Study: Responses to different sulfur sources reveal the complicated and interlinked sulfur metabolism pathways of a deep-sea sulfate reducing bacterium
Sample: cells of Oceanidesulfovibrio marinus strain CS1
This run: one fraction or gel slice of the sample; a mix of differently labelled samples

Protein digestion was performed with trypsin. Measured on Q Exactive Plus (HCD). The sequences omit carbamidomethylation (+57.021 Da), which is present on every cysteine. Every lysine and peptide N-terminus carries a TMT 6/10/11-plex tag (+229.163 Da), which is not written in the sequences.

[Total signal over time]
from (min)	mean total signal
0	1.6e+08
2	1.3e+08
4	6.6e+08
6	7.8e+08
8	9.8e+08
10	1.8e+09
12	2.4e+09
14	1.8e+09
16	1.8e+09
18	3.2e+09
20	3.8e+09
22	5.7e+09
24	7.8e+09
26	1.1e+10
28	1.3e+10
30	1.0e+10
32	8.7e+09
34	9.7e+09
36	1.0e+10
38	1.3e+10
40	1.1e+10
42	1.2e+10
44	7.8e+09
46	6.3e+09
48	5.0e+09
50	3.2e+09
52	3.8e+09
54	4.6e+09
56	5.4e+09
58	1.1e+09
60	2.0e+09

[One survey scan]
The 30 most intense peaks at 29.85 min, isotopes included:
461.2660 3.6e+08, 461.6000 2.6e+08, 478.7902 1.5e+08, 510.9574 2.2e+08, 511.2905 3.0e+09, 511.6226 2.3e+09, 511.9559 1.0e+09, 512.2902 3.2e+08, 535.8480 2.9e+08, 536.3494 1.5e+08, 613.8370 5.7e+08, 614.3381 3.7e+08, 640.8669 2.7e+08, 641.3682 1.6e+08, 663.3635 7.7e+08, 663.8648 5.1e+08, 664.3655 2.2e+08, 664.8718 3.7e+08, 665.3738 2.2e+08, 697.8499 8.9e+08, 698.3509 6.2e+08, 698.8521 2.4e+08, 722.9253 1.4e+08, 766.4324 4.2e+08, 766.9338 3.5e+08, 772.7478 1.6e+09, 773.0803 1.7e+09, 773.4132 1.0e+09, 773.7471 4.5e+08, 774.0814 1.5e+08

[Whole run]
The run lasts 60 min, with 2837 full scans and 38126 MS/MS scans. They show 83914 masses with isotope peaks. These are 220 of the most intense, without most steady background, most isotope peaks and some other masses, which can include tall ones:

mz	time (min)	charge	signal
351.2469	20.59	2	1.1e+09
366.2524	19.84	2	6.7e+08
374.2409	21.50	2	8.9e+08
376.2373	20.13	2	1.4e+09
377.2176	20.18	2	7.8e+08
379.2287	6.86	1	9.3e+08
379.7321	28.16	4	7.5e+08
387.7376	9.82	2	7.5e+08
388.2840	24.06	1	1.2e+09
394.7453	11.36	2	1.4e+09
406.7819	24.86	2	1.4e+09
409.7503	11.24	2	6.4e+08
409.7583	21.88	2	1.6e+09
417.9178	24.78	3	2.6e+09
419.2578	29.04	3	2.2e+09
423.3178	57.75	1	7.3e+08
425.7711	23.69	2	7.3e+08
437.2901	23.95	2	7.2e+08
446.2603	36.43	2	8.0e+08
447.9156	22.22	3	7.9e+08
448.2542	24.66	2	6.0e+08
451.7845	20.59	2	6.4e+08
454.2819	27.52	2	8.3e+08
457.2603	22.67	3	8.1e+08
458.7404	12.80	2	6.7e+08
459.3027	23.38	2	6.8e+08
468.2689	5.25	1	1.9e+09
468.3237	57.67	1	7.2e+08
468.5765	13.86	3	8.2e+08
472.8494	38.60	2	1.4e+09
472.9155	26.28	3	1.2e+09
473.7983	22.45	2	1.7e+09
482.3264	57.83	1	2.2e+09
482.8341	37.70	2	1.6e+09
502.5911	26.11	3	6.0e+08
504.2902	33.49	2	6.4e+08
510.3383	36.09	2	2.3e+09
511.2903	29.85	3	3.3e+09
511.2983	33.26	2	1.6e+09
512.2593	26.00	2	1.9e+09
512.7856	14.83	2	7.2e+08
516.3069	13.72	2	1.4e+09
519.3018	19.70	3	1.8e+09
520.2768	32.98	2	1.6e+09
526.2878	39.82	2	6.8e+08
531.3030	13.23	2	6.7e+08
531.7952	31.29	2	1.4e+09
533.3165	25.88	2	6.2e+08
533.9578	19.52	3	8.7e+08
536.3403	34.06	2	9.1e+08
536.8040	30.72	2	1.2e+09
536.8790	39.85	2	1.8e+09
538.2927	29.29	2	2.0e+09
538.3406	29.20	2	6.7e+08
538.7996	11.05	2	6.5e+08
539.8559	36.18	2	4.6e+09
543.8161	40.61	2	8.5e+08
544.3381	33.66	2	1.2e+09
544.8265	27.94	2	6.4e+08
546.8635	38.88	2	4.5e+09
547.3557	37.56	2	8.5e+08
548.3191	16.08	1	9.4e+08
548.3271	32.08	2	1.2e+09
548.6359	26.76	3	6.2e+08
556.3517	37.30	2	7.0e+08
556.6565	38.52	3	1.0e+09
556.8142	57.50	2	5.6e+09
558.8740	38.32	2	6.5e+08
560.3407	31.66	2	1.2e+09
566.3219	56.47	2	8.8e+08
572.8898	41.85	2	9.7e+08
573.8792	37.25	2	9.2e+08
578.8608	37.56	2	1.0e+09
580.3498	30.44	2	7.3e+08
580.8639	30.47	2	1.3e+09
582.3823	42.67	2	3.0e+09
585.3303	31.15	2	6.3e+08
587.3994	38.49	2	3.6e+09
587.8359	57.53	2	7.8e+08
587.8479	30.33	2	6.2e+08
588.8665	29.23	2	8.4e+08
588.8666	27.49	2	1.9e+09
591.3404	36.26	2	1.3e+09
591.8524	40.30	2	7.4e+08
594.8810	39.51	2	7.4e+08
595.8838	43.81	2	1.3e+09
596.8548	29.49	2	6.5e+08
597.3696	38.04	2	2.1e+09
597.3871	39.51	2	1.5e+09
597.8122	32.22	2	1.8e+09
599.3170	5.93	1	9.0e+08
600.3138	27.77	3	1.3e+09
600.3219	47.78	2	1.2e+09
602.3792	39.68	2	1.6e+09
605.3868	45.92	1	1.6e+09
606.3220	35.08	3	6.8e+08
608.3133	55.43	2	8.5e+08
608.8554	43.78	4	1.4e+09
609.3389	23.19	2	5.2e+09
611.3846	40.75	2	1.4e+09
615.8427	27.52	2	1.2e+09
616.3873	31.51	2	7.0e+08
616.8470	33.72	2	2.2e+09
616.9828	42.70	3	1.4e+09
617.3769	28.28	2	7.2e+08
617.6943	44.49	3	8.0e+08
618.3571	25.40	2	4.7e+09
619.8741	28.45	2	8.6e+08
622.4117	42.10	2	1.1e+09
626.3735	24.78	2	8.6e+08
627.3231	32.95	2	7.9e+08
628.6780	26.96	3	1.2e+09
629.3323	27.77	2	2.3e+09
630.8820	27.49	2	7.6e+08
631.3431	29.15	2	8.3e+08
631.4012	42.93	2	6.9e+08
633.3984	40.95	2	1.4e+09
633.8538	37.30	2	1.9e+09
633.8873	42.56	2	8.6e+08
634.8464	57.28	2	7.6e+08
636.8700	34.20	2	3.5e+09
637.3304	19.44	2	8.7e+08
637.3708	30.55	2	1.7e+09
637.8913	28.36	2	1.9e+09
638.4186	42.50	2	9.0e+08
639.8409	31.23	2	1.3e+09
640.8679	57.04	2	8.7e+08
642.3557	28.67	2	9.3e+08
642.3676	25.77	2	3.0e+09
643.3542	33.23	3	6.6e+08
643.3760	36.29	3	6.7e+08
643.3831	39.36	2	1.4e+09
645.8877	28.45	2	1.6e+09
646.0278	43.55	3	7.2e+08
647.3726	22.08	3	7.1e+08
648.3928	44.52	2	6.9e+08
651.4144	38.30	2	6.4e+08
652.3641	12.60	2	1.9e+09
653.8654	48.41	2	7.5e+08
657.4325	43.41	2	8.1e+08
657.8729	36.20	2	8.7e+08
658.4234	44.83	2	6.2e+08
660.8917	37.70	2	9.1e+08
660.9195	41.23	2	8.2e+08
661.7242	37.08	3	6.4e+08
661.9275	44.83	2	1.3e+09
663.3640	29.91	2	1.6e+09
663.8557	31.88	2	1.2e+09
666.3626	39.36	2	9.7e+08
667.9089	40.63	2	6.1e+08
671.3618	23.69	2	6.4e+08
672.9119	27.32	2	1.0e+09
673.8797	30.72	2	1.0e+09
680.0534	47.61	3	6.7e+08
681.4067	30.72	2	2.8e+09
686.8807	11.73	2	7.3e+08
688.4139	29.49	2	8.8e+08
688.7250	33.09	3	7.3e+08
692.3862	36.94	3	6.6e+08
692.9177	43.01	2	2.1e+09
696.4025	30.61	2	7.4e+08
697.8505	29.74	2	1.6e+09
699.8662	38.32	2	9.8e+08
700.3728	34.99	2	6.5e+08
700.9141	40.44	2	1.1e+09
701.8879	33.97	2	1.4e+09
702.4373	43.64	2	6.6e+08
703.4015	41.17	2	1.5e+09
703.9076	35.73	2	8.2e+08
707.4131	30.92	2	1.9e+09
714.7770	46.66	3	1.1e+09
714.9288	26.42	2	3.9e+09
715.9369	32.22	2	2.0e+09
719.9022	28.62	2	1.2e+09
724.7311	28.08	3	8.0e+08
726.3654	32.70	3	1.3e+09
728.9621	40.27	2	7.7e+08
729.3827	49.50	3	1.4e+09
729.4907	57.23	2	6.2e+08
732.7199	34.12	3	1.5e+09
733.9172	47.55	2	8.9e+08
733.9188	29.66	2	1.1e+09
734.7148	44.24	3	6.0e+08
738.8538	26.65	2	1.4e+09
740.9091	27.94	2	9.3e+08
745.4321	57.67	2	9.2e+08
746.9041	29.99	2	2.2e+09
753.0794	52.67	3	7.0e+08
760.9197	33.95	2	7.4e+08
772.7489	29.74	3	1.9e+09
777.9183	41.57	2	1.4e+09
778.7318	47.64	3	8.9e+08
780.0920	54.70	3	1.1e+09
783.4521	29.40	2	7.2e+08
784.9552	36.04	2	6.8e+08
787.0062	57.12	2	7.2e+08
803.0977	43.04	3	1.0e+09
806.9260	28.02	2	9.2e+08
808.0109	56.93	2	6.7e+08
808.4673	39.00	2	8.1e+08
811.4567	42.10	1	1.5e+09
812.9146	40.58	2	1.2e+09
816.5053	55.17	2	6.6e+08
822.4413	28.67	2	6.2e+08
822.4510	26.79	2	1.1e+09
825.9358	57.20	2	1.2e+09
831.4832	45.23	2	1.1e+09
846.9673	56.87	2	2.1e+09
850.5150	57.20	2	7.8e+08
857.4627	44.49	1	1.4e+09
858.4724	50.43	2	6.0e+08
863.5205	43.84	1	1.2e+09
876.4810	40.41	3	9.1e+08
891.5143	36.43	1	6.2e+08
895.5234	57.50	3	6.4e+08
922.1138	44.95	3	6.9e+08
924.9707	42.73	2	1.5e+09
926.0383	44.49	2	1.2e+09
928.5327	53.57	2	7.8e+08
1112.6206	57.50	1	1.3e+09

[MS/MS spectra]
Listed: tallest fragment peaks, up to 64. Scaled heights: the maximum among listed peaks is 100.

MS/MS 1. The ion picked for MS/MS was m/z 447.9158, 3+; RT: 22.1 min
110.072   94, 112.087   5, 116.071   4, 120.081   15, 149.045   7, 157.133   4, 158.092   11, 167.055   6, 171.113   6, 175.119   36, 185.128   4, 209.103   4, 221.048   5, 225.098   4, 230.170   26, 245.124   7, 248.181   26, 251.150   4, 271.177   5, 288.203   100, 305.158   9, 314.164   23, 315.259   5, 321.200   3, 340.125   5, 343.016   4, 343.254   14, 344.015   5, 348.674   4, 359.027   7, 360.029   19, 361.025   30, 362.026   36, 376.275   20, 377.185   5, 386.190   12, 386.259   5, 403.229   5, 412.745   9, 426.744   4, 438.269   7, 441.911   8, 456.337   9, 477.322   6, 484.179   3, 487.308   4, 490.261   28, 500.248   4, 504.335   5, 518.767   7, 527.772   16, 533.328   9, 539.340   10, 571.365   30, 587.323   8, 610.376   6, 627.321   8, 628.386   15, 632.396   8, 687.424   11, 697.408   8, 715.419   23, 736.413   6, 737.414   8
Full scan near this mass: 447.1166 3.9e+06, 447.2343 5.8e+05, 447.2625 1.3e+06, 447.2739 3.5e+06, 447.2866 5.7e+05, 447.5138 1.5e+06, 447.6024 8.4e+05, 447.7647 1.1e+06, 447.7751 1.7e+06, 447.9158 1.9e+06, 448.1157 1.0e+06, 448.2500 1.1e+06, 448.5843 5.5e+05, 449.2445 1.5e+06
What it could be:
* ILDGSHSDLR [very strong, 99%]
Peak assignments: 175.119: y1; 288.203: y2; 403.229: y3; 490.261: y4; 627.321: y5; 314.164: y5++; 386.190: y7++; 500.248: y9++; 343.254: b1; 456.337: b2; 571.365: b3; 628.386: b4; 715.419: b5; 426.744: b6++; 527.772: b8++; 158.092: y1-NH3; 271.177: y2-NH3; 305.158: y5-H2O++; 348.674: y6-H2O++; 377.185: y7-H2O++; 610.376: b4-H2O; 697.408: b5-H2O; 518.767: b8-H2O++; 315.259: a1; 687.424: a5; 441.911: prec-H2O+++; 225.098: int(SH); 340.125: int(HSD); 110.072: Imm-H; 112.087: Imm-R-NH3; 230.170: intact tag

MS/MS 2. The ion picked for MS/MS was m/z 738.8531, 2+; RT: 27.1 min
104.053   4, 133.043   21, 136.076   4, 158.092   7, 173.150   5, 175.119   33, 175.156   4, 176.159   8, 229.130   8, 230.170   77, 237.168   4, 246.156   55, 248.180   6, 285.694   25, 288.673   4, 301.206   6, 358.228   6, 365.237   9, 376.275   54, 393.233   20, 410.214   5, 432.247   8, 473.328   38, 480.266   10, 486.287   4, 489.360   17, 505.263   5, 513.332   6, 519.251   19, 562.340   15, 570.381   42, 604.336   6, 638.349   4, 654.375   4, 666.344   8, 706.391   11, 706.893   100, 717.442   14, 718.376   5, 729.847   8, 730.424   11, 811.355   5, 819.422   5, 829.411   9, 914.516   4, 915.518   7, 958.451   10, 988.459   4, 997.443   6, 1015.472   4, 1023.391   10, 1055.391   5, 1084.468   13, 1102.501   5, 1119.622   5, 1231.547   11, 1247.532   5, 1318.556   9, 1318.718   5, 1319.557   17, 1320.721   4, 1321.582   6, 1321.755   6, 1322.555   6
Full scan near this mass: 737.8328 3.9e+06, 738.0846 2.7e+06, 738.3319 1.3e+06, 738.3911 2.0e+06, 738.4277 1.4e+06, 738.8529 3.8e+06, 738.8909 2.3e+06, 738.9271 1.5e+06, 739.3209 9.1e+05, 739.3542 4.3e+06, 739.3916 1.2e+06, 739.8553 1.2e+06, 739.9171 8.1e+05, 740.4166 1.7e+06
What it could be:
* YSWYEGSEAR [very strong, 99%]
Peak assignments: 175.119: y1; 246.156: y2; 519.251: y5; 811.355: y7; 997.443: y8; 1084.468: y9; 393.233: b1; 480.266: b2; 666.344: b3; 829.411: b4; 958.451: b5; 1015.472: b6; 1102.501: b7; 1231.547: b8; 158.092: y1-NH3; 229.130: y2-NH3; 365.237: a1; 638.349: a3; 729.847: prec-H2O++; 136.076: Imm-Y; 230.170: intact tag

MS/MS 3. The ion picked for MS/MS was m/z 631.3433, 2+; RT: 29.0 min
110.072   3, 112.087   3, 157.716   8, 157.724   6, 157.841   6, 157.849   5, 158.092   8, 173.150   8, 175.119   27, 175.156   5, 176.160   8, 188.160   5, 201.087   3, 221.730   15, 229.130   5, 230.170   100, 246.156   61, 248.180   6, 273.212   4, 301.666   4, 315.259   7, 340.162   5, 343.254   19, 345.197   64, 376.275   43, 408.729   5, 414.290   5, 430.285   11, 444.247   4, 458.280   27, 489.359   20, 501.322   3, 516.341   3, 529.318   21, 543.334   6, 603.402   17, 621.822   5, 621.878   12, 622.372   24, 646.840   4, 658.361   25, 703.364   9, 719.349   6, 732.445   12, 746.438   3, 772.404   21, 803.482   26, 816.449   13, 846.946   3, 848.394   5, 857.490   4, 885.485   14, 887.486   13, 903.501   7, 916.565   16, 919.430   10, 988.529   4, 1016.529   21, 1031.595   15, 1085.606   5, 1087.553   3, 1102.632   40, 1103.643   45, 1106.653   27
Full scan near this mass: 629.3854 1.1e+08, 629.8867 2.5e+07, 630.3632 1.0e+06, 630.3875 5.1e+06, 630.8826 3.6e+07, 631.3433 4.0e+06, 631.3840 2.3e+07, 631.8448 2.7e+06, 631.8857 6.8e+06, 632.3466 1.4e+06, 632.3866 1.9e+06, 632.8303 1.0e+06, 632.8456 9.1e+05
What it could be:
* LAECLAEAR [very strong, 99%]
Peak assignments: 175.119: y1; 246.156: y2; 719.349: y6; 848.394: y7; 919.430: y8; 343.254: b1; 414.290: b2; 543.334: b3; 703.364: b4; 816.449: b5; 887.486: b6; 1016.529: b7; 158.092: y1-NH3; 229.130: y2-NH3; 315.259: a1; 988.529: a7; 112.087: Imm-R-NH3; 230.170: intact tag

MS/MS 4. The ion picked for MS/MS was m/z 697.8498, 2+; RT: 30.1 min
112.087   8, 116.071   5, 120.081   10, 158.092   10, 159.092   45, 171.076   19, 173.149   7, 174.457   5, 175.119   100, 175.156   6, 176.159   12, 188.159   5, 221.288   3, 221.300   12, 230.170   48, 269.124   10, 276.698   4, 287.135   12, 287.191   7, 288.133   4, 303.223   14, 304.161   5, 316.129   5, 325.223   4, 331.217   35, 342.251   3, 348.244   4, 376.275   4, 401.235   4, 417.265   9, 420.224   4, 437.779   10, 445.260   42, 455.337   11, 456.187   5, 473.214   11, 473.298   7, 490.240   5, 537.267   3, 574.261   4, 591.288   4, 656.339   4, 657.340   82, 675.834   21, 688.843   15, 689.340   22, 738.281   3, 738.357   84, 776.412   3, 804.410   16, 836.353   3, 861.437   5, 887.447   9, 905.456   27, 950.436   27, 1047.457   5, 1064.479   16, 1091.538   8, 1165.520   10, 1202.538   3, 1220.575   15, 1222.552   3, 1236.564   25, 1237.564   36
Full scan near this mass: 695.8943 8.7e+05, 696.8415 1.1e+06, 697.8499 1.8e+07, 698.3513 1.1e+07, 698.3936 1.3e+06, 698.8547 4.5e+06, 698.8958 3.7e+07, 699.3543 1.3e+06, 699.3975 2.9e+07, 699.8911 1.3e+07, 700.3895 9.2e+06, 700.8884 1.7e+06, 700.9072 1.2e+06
What it could be:
* TNPDFTWER [very strong, 99%]
Peak assignments: 175.119: y1; 304.161: y2; 490.240: y3; 591.288: y4; 738.357: y5; 950.436: y7; 1064.479: y8; 331.217: b1; 445.260: b2; 657.340: b4; 804.410: b5; 905.456: b6; 1091.538: b7; 1220.575: b8; 158.092: y1-NH3; 287.135: y2-NH3; 473.214: y3-NH3; 574.261: y4-NH3; 836.353: y6-NH3; 1047.457: y8-NH3; 887.447: b6-H2O; 303.223: a1; 417.265: a2; 776.412: a5; 688.843: prec-H2O++; 689.340: prec-NH3++; 288.133: int(TW); 316.129: int(WE); 112.087: Imm-R-NH3; 120.081: Imm-F; 159.092: Imm-W; 230.170: intact tag

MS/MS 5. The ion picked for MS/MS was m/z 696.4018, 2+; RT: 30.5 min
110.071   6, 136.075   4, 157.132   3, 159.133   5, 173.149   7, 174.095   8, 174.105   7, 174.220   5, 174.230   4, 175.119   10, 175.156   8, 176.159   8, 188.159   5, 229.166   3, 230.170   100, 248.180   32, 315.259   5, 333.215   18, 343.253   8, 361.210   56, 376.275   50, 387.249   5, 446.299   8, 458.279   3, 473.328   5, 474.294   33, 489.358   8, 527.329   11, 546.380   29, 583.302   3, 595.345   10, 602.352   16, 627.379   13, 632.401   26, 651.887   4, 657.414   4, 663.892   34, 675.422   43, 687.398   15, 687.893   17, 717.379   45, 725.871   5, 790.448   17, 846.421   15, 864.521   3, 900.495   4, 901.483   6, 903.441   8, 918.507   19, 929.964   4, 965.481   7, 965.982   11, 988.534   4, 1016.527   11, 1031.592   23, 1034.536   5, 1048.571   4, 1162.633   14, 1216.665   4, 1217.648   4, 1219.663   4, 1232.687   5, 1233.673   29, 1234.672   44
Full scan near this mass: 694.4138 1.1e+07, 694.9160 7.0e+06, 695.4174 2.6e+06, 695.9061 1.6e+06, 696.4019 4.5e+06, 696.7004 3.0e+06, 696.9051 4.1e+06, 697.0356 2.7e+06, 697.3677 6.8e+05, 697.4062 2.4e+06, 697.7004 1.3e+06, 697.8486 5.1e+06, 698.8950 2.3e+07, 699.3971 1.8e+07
What it could be:
* MIQDEGLK [very strong, 99%]
Peak assignments: 376.275: y1; 489.358: y2; 546.380: y3; 675.422: y4; 790.448: y5; 918.507: y6; 1031.592: y7; 361.210: b1; 474.294: b2; 602.352: b3; 717.379: b4; 846.421: b5; 903.441: b6; 1016.527: b7; 657.414: y4-H2O; 900.495: y6-H2O; 901.483: y6-NH3; 333.215: a1; 446.299: a2; 988.534: a7; 687.398: prec-H2O++; 687.893: prec-NH3++; 230.170: intact tag

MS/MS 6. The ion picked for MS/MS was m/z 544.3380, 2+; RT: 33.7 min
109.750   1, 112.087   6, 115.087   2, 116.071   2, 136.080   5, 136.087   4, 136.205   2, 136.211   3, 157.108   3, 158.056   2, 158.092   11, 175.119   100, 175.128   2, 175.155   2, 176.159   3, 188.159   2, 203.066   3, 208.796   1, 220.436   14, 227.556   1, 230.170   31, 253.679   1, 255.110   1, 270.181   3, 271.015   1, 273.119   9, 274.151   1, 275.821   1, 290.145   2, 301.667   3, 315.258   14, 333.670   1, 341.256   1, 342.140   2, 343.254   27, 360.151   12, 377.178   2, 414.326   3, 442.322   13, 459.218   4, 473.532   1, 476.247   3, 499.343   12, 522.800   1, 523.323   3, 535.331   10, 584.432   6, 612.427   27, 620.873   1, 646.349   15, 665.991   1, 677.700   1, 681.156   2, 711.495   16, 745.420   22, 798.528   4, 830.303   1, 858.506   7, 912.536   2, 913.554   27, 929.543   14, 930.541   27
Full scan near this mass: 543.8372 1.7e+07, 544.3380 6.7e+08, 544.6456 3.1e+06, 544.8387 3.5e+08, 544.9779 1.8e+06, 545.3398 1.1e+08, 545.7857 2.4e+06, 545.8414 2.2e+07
What it could be:
* LVGIVSDR [very strong, 99%]
Peak assignments: 175.119: y1; 290.145: y2; 377.178: y3; 476.247: y4; 646.349: y6; 745.420: y7; 343.254: b1; 442.322: b2; 499.343: b3; 612.427: b4; 711.495: b5; 798.528: b6; 913.554: b7; 157.108: y1-H2O; 158.092: y1-NH3; 273.119: y2-NH3; 360.151: y3-NH3; 459.218: y4-NH3; 315.258: a1; 414.326: a2; 584.432: a4; 535.331: prec-H2O++; 203.066: int(SD); 270.181: int(VGI); 112.087: Imm-R-NH3; 230.170: intact tag

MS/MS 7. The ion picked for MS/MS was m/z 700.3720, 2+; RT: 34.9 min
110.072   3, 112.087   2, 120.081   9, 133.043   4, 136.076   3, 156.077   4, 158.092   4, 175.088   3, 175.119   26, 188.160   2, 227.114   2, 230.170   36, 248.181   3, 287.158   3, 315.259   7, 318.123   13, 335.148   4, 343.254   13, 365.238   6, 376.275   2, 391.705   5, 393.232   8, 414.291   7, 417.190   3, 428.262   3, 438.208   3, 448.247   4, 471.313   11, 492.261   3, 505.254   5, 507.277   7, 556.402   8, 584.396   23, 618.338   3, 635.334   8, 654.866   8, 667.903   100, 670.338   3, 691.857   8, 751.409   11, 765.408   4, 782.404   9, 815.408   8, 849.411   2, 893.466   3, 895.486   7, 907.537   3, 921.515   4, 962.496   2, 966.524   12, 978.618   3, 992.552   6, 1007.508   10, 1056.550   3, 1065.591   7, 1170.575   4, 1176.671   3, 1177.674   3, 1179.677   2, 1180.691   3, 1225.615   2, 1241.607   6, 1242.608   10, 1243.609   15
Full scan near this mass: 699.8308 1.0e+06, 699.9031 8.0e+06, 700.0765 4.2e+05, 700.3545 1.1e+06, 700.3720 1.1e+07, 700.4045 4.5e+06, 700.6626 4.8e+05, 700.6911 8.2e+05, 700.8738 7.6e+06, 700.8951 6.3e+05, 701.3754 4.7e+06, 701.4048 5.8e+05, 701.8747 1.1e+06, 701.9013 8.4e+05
What it could be:
* YNQFLAVCR [very strong, 99%]
Peak assignments: 175.119: y1; 335.148: y2; 505.254: y4; 618.338: y5; 765.408: y6; 893.466: y7; 1007.508: y8; 393.232: b1; 507.277: b2; 635.334: b3; 782.404: b4; 895.486: b5; 966.524: b6; 1065.591: b7; 1225.615: b8; 158.092: y1-NH3; 318.123: y2-NH3; 417.190: y3-NH3; 365.238: a1; 691.857: prec-NH3++; 112.087: Imm-R-NH3; 120.081: Imm-F; 133.043: Imm-C(cam); 136.076: Imm-Y; 230.170: intact tag
Probably co-isolated: IAGIPPEVM[Oxidation]AR, charge 2, m/z 699.90; its peaks: 414.291: b2; 471.313: b3; 492.261: y4; 584.396: b4; 815.408: y7; 1056.550: y10

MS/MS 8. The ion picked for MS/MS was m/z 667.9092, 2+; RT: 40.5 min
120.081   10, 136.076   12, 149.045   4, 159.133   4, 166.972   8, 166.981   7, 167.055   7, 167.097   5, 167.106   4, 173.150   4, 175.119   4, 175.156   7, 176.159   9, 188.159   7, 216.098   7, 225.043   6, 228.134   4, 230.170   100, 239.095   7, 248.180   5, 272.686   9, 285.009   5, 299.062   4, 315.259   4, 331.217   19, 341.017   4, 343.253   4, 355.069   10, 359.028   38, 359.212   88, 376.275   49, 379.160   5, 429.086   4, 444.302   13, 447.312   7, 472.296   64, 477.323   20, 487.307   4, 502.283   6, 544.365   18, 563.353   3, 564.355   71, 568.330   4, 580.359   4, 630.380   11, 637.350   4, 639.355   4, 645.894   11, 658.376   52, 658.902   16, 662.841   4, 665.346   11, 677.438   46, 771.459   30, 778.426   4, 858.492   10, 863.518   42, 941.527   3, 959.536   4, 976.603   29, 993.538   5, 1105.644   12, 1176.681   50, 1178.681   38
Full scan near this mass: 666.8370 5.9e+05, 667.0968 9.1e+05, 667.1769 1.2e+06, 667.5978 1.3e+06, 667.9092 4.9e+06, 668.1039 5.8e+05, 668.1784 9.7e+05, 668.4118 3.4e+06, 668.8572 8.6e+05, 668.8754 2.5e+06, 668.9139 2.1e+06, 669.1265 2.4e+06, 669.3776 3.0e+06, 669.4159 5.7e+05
What it could be:
* ELWISTK [very strong, 99%]
Peak assignments: 376.275: y1; 477.323: y2; 564.355: y3; 677.438: y4; 863.518: y5; 976.603: y6; 359.212: b1; 472.296: b2; 658.376: b3; 771.459: b4; 858.492: b5; 959.536: b6; 941.527: b6-H2O; 331.217: a1; 444.302: a2; 630.380: a3; 658.902: prec-H2O++; 230.170: intact tag

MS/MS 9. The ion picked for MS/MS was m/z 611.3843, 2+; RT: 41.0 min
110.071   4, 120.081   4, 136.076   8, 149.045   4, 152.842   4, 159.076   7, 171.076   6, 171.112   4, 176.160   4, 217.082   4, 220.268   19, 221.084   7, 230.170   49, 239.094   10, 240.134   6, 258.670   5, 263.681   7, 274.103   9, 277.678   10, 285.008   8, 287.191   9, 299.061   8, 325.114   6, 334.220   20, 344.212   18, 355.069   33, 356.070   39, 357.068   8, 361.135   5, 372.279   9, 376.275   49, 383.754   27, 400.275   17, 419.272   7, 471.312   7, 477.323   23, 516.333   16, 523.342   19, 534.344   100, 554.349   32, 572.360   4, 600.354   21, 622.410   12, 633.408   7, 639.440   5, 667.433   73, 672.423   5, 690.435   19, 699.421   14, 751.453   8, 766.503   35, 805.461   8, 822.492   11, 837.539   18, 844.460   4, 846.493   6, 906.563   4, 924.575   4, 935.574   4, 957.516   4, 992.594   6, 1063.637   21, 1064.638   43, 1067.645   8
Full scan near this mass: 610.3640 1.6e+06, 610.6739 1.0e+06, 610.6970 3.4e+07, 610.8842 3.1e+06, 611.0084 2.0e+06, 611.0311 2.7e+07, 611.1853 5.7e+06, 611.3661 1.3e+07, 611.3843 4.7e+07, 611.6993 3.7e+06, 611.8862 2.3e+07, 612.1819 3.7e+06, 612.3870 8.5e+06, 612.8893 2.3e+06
What it could be:
* GLAEVFK [very strong, 99%]
Peak assignments: 376.275: y1; 523.342: y2; 622.410: y3; 751.453: y4; 822.492: y5; 935.574: y6; 287.191: b1; 400.275: b2; 471.312: b3; 600.354: b4; 699.421: b5; 846.493: b6; 805.461: y5-NH3; 372.279: a2; 572.360: a4; 120.081: Imm-F; 230.170: intact tag
Probably co-isolated: NPLLVASTDGVGTK, charge 3, m/z 610.70; its peaks: 477.323: y2; 534.344: y3; 554.349: b3; 633.408: y4; 667.433: b4; 690.435: y5; 766.503: b5; 837.539: b6; 924.575: b7

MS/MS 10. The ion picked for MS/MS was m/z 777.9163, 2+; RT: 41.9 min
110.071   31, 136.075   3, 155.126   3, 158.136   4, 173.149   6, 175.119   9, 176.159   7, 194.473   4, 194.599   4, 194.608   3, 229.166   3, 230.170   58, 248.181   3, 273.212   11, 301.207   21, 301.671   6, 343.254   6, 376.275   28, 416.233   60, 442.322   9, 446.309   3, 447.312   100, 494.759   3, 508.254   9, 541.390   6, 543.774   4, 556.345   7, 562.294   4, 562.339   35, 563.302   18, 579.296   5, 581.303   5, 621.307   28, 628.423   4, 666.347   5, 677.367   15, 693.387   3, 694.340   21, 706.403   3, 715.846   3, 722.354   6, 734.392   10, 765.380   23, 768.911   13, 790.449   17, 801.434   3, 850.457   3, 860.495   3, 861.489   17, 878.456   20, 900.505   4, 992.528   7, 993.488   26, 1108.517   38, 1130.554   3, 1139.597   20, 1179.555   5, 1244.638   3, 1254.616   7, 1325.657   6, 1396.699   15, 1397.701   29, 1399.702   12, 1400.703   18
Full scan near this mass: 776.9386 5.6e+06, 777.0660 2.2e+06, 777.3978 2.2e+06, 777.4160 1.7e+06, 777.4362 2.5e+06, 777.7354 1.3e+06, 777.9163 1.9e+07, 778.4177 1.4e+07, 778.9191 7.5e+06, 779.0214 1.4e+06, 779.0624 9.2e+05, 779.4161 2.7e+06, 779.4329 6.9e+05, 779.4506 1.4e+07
What it could be:
* ADFMALDDAK [very strong, 99%]
Peak assignments: 376.275: y1; 447.312: y2; 562.339: y3; 677.367: y4; 790.449: y5; 861.489: y6; 992.528: y7; 1139.597: y8; 1254.616: y9; 301.207: b1; 416.233: b2; 563.302: b3; 694.340: b4; 765.380: b5; 878.456: b6; 993.488: b7; 1108.517: b8; 1179.555: b9; 273.212: a1; 666.347: a4; 768.911: prec-H2O++; 230.170: intact tag

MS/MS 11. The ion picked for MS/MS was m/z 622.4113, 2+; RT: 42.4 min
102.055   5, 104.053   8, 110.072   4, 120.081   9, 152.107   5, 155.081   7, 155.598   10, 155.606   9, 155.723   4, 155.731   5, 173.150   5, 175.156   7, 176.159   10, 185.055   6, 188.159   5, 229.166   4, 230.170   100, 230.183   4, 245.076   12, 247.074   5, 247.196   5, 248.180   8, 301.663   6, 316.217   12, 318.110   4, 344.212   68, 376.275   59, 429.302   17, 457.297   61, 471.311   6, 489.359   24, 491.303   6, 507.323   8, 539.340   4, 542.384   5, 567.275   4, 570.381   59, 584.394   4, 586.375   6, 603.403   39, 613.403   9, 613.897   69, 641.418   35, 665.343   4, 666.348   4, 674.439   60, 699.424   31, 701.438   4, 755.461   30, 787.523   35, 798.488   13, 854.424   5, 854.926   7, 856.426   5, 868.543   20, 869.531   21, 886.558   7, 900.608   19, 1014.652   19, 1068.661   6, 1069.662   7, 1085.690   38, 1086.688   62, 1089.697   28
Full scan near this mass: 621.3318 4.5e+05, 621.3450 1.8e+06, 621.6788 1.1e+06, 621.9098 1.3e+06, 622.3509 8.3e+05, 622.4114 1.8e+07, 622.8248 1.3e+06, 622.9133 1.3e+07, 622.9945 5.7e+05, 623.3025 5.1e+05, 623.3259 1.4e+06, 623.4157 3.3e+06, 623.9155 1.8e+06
What it could be:
* NLLANLK [very strong, 99%]
Peak assignments: 376.275: y1; 489.359: y2; 603.403: y3; 674.439: y4; 787.523: y5; 900.608: y6; 344.212: b1; 457.297: b2; 570.381: b3; 641.418: b4; 755.461: b5; 868.543: b6; 586.375: y3-NH3; 316.217: a1; 429.302: a2; 542.384: a3; 613.403: prec-H2O++; 613.897: prec-NH3++; 230.170: intact tag

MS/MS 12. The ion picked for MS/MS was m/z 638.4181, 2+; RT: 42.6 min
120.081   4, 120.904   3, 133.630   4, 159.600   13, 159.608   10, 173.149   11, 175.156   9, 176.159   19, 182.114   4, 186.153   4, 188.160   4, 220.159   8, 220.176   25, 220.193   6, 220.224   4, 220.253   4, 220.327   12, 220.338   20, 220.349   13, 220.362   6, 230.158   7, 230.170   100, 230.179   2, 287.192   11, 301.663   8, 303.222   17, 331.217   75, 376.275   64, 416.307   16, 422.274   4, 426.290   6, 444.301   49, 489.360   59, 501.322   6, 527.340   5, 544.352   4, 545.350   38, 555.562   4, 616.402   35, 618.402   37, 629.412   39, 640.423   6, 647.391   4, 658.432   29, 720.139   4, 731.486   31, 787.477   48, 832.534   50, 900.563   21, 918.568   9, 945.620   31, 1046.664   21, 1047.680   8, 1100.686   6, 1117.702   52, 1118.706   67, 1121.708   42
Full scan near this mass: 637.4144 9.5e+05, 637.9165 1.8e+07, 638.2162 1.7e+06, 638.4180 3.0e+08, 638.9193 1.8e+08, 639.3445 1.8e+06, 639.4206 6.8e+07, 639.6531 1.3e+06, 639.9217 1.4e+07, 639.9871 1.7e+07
What it could be:
* TITLELK [very strong, 99%]
Peak assignments: 376.275: y1; 489.360: y2; 618.402: y3; 731.486: y4; 832.534: y5; 945.620: y6; 331.217: b1; 444.301: b2; 545.350: b3; 658.432: b4; 787.477: b5; 900.563: b6; 426.290: b2-H2O; 527.340: b3-H2O; 640.423: b4-H2O; 303.222: a1; 416.307: a2; 629.412: prec-H2O++; 230.170: intact tag

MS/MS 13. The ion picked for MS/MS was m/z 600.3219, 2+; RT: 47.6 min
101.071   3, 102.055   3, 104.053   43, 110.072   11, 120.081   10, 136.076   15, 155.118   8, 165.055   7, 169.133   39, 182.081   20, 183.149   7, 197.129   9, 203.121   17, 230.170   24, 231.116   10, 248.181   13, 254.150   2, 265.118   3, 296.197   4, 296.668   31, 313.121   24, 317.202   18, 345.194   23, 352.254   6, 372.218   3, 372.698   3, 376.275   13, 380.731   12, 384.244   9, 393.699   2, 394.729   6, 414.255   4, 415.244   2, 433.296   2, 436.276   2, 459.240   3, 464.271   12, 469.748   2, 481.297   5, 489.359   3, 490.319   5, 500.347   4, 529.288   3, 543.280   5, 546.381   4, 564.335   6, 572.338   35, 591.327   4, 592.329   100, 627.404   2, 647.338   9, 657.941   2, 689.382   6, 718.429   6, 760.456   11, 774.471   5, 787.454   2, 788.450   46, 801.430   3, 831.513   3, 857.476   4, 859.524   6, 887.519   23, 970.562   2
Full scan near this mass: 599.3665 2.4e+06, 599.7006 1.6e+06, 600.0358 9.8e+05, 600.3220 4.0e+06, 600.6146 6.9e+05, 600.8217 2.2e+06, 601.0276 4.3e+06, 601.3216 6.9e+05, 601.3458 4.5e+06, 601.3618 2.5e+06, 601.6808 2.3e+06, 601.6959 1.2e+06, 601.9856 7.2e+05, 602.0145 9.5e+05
What it could be:
* SFQPVVMY [very strong, 99%]
Peak assignments: 182.081: y1; 313.121: y2; 317.202: b1; 464.271: b2; 592.329: b3; 689.382: b4; 788.450: b5; 887.519: b6; 436.276: a2; 564.335: a3; 760.456: a5; 859.524: a6; 169.133: int(PV-CO); 197.129: int(PV); 203.121: int(VM-CO); 231.116: int(VM); 296.197: int(PVV); 101.071: Imm-Q; 104.053: Imm-M; 120.081: Imm-F; 136.076: Imm-Y; 230.170: intact tag

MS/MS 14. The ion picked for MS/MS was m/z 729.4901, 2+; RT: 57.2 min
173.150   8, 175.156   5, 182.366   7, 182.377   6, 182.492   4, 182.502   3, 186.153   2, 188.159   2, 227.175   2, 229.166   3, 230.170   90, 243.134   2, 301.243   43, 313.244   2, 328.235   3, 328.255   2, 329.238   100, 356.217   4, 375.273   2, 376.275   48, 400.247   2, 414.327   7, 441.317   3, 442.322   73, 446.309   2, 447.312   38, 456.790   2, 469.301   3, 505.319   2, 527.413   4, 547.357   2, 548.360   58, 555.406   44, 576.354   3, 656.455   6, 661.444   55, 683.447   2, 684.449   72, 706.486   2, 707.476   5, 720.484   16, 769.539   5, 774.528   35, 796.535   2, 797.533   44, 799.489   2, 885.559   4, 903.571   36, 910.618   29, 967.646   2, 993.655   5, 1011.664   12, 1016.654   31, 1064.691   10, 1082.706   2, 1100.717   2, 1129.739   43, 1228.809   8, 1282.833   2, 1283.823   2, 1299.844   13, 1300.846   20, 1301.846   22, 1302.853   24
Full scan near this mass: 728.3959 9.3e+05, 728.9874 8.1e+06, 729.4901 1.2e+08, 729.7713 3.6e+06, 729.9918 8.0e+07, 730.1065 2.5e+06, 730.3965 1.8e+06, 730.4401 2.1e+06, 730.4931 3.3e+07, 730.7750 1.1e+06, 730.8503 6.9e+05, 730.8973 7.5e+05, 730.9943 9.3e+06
What it could be:
* VLLEILTAK [very strong, 99%]
Peak assignments: 376.275: y1; 447.312: y2; 548.360: y3; 661.444: y4; 774.528: y5; 903.571: y6; 1016.654: y7; 1129.739: y8; 329.238: b1; 442.322: b2; 555.406: b3; 684.449: b4; 797.533: b5; 910.618: b6; 1011.664: b7; 1082.706: b8; 885.559: y6-H2O; 993.655: b7-H2O; 1064.691: b8-H2O; 301.243: a1; 414.327: a2; 527.413: a3; 656.455: a4; 769.539: a5; 720.484: prec-H2O++; 227.175: int(LL); 243.134: int(LE); 356.217: int(LLE); 469.301: int(LLEI); 230.170: intact tag

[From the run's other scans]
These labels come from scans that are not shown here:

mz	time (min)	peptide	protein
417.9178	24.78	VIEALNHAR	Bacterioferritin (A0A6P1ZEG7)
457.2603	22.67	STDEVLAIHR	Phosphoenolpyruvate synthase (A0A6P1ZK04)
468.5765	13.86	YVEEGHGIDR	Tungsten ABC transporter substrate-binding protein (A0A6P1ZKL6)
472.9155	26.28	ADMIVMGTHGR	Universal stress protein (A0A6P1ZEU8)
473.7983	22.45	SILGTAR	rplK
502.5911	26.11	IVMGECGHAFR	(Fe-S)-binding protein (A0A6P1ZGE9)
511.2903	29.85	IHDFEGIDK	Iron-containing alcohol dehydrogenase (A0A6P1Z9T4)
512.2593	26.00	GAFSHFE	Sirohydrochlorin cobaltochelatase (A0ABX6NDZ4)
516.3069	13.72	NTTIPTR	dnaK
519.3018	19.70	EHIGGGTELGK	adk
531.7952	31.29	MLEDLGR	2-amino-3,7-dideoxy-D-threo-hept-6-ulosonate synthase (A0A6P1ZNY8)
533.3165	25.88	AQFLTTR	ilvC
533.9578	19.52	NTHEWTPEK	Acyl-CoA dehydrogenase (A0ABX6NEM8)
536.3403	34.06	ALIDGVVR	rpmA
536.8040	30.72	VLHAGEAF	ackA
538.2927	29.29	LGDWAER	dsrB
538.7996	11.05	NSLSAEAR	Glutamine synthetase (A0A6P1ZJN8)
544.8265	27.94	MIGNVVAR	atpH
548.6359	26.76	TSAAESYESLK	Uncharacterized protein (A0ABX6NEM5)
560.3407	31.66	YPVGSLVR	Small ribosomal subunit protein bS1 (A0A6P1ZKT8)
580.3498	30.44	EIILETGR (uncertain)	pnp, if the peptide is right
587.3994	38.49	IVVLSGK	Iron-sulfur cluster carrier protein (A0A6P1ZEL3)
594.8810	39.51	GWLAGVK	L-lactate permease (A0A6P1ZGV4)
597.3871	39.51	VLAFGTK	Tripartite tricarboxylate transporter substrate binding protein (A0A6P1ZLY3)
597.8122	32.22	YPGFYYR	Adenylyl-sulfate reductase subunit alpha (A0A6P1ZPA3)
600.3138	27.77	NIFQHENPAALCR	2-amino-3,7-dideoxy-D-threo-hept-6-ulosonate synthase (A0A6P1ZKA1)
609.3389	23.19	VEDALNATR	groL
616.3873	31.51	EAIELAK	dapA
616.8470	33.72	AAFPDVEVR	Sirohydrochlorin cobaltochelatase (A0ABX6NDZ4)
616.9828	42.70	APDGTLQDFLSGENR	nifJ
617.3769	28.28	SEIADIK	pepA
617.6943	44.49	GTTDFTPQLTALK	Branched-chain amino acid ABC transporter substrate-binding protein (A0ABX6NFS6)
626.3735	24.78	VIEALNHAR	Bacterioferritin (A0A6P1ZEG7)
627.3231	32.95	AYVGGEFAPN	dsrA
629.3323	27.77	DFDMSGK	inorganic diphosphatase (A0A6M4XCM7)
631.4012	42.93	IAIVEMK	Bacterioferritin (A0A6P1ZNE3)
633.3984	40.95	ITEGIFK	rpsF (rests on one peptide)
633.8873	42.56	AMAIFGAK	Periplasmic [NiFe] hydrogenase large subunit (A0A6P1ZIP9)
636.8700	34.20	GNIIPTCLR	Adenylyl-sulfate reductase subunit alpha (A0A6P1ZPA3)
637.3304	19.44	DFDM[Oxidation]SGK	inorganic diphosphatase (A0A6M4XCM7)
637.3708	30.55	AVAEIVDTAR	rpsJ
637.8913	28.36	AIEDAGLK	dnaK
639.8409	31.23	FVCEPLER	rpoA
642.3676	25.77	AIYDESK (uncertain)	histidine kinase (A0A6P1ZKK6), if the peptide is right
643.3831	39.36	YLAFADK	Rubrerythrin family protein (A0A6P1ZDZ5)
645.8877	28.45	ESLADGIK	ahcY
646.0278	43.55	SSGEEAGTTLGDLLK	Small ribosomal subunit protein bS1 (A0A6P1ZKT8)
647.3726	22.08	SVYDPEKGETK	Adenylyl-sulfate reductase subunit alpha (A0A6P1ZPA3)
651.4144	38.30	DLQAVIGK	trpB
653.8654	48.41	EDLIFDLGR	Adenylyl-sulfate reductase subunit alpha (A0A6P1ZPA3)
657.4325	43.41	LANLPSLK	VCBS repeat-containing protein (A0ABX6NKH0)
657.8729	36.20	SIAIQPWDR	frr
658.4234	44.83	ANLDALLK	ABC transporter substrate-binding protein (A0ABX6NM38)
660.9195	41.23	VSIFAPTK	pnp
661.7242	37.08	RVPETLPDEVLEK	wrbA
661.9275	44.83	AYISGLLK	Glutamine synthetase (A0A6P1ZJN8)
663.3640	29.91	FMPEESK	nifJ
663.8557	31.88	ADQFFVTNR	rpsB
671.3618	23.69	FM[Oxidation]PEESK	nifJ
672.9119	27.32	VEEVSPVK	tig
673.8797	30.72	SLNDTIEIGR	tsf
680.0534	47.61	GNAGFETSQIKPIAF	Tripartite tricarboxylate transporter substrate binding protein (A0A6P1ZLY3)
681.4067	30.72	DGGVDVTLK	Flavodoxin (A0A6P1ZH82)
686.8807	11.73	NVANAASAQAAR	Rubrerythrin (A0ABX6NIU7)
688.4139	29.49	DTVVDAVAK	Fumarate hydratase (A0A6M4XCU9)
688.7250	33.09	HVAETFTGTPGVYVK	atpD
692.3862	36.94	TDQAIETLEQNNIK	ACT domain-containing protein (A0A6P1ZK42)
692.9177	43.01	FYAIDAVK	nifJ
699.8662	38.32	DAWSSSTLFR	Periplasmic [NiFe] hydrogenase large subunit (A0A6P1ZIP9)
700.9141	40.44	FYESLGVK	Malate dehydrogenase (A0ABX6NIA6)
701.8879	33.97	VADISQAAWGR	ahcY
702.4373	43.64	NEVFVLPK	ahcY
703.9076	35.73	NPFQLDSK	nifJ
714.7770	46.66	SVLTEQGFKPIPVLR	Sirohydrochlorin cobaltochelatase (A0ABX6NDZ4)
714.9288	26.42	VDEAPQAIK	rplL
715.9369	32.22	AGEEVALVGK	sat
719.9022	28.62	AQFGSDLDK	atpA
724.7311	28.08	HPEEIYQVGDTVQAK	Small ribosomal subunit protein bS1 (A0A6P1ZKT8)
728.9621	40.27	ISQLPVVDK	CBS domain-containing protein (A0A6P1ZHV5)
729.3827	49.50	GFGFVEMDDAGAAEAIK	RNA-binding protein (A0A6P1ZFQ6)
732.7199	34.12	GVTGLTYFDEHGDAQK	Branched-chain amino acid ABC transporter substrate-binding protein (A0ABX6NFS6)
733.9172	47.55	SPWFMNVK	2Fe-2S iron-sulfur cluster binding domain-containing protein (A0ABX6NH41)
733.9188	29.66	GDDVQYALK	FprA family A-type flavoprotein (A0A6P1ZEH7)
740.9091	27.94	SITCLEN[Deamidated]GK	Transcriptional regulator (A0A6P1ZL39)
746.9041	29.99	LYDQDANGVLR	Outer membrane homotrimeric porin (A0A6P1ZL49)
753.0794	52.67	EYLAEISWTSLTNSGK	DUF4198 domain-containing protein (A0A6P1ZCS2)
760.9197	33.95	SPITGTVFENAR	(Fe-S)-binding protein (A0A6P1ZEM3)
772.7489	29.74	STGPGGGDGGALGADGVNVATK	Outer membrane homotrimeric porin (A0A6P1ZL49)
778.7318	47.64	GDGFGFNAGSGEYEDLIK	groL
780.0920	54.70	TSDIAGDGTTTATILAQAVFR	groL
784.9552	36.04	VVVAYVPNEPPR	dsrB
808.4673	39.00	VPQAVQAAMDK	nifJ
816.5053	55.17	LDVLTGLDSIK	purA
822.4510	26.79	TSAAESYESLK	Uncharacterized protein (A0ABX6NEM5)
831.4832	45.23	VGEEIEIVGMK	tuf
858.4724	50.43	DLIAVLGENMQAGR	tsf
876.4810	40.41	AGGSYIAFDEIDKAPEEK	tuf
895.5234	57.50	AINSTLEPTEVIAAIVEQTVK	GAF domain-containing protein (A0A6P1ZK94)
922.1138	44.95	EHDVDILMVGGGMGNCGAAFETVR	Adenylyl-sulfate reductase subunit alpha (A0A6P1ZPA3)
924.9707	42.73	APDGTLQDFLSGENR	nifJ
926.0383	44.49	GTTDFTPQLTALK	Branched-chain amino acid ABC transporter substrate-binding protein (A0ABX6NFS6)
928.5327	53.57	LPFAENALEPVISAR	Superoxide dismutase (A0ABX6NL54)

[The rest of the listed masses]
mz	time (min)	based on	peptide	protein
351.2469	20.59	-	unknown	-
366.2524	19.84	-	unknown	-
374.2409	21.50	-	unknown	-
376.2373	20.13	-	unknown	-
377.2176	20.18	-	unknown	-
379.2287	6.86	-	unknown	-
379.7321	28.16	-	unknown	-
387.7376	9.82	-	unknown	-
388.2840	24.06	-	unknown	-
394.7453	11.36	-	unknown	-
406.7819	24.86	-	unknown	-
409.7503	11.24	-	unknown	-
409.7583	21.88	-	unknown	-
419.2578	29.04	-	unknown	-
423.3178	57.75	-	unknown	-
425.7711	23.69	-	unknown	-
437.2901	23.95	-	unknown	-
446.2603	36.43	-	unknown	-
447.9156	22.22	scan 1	ILDGSHSDLR	gap
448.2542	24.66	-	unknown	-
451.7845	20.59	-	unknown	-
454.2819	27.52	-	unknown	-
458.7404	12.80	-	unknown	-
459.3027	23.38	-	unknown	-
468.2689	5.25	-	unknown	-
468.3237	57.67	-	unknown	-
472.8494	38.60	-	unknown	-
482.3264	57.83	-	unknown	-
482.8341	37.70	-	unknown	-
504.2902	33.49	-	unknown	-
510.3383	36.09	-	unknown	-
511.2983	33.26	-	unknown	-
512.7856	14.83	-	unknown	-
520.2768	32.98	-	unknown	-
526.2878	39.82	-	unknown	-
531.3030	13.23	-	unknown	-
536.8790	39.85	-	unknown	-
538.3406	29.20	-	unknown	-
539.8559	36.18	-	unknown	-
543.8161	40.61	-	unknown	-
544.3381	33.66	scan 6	LVGIVSDR	CBS domain-containing protein (A0A6P1ZHV5)
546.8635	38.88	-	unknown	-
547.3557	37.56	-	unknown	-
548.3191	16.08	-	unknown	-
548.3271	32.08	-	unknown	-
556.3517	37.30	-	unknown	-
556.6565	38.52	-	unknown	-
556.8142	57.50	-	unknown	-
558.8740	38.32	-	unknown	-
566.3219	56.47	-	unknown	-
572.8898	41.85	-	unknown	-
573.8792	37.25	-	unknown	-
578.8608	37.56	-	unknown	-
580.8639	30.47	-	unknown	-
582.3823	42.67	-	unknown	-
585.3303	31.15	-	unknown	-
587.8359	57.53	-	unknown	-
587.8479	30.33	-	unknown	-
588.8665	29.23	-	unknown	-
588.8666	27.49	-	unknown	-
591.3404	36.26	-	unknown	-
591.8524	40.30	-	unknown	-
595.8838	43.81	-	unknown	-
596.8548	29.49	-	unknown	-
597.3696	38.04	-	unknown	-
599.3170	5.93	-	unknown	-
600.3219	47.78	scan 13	SFQPVVMY	Tripartite tricarboxylate transporter substrate binding protein (A0A6P1ZQS4)
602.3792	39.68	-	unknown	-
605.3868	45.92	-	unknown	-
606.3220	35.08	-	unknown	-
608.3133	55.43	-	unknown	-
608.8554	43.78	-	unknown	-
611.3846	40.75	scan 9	GLAEVFK	ABC transporter substrate-binding protein (A0A6P1ZF97)
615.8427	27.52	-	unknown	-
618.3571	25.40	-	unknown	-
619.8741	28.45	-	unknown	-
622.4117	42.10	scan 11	NLLANLK	yajC
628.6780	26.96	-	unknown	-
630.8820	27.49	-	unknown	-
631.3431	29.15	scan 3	LAECLAEAR	dapB
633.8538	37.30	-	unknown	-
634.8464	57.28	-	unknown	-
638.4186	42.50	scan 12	TITLELK	rpsH
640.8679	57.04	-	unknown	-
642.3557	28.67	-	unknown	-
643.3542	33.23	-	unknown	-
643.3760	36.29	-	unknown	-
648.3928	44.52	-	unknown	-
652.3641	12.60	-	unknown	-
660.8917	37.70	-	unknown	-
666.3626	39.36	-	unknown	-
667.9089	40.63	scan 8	ELWISTK	D-galactarate dehydratase (A0A6P1ZDD1)
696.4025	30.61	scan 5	MIQDEGLK	ndk
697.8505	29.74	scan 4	TNPDFTWER	metK
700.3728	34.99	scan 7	YNQFLAVCR	Bacterioferritin (A0A6P1ZEG7)
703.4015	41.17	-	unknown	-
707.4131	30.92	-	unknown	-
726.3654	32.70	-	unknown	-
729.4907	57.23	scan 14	VLLEILTAK	Anthranilate synthase component I family protein (A0A6P1ZKA9)
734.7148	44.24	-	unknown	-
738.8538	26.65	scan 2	YSWYEGSEAR	Periplasmic [NiFe] hydrogenase large subunit (A0A6P1ZIP9)
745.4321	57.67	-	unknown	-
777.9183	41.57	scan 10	ADFMALDDAK	Adenylyl-sulfate reductase subunit alpha (A0A6P1ZPA3)
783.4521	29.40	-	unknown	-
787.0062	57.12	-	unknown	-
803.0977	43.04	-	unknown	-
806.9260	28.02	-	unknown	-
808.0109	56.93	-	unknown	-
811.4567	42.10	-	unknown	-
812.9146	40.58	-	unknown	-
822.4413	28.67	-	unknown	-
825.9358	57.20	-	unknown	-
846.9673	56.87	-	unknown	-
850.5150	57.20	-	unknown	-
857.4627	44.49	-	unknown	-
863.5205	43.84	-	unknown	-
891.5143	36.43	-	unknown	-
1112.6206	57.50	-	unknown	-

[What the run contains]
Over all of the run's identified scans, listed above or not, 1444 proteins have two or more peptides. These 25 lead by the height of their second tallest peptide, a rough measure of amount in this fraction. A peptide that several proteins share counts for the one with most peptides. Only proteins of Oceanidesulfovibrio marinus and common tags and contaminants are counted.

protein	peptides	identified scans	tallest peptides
Outer membrane homotrimeric porin (DQK91_00960, A0A6P1ZL49)	17	50	2.2e+09 1.9e+09 3.1e+08
Sirohydrochlorin cobaltochelatase (E8L03_07730, A0ABX6NDZ4)	9	28	2.2e+09 1.9e+09 1.1e+09
Adenylyl-sulfate reductase subunit alpha (DQK91_00230, A0A6P1ZPA3)	42	150	3.5e+09 1.8e+09 1.4e+09
Pyruvate:ferredoxin oxidoreductase (nifJ, A0ABX6NC80)	48	156	2.1e+09 1.6e+09 1.5e+09
Adenosylhomocysteinase (ahcY, A0A6P1ZNC1)	15	35	1.6e+09 1.4e+09 6.6e+08
Chaperone protein DnaK (dnaK, A0A6P1ZEN0)	15	34	1.9e+09 1.4e+09 3.7e+08
Branched-chain amino acid ABC transporter substrate-binding protein (E8L03_05720, A0ABX6NFS6)	16	63	1.5e+09 1.2e+09 3.6e+08
Chaperonin GroEL (groL, A0A6P1ZMB9)	29	118	5.2e+09 1.1e+09 8.9e+08
Periplasmic [NiFe] hydrogenase large subunit (DQK91_07035, A0A6P1ZIP9)	23	76	1.4e+09 9.8e+08 8.6e+08
Elongation factor Tu (tuf, A0ABX6NCX7)	19	49	1.1e+09 9.1e+08 4.0e+08
Small ribosomal subunit protein bS1 (DQK91_03295, A0A6P1ZKT8)	11	26	1.2e+09 8.0e+08 7.2e+08
CBS domain-containing protein (DQK91_10005, A0A6P1ZHV5)	5	8	1.2e+09 7.7e+08 1.5e+07
Polyribonucleotide nucleotidyltransferase (pnp, A0ABX6NLN8)	12	22	8.2e+08 7.3e+08 8.1e+07
Dissimilatory-type sulfite reductase subunit beta (dsrB, A0A6P1ZKV4)	20	58	2.0e+09 6.8e+08 5.3e+08
Tripartite tricarboxylate transporter substrate binding protein (DQK91_02530, A0A6P1ZLY3)	12	30	1.5e+09 6.7e+08 1.4e+08
Glutamine synthetase (DQK91_03950, A0A6P1ZJN8)	15	44	1.3e+09 6.5e+08 1.8e+08
Bacterioferritin (DQK91_16975, A0A6P1ZEG7)	3	18	2.6e+09 6.5e+08 6.7e+07
Phosphoenolpyruvate synthase (DQK91_06945, A0A6P1ZK04)	17	39	8.1e+08 6.0e+08 1.3e+08
Elongation factor Ts (tsf, A0A6P1ZKE4)	8	27	1.0e+09 6.0e+08 2.8e+08
2Fe-2S iron-sulfur cluster binding domain-containing protein (E8L03_11880, A0ABX6NH41)	28	90	8.9e+08 5.8e+08 2.6e+08
sulfate adenylyltransferase (sat, A0A6P1ZKR7)	30	105	2.0e+09 5.7e+08 1.4e+08
Iron-sulfur cluster carrier protein (DQK91_17290, A0A6P1ZEL3)	18	54	3.6e+09 5.6e+08 4.7e+08
Ribosome-recycling factor (frr, A0A6P1ZM55)	3	6	8.7e+08 5.6e+08 2.1e+07
Iron-containing alcohol dehydrogenase (DQK91_21595, A0A6P1Z9T4)	14	45	3.3e+09 5.5e+08 3.5e+08
Malate dehydrogenase (E8L03_13895, A0ABX6NIA6)	15	55	1.1e+09 5.4e+08 5.3e+08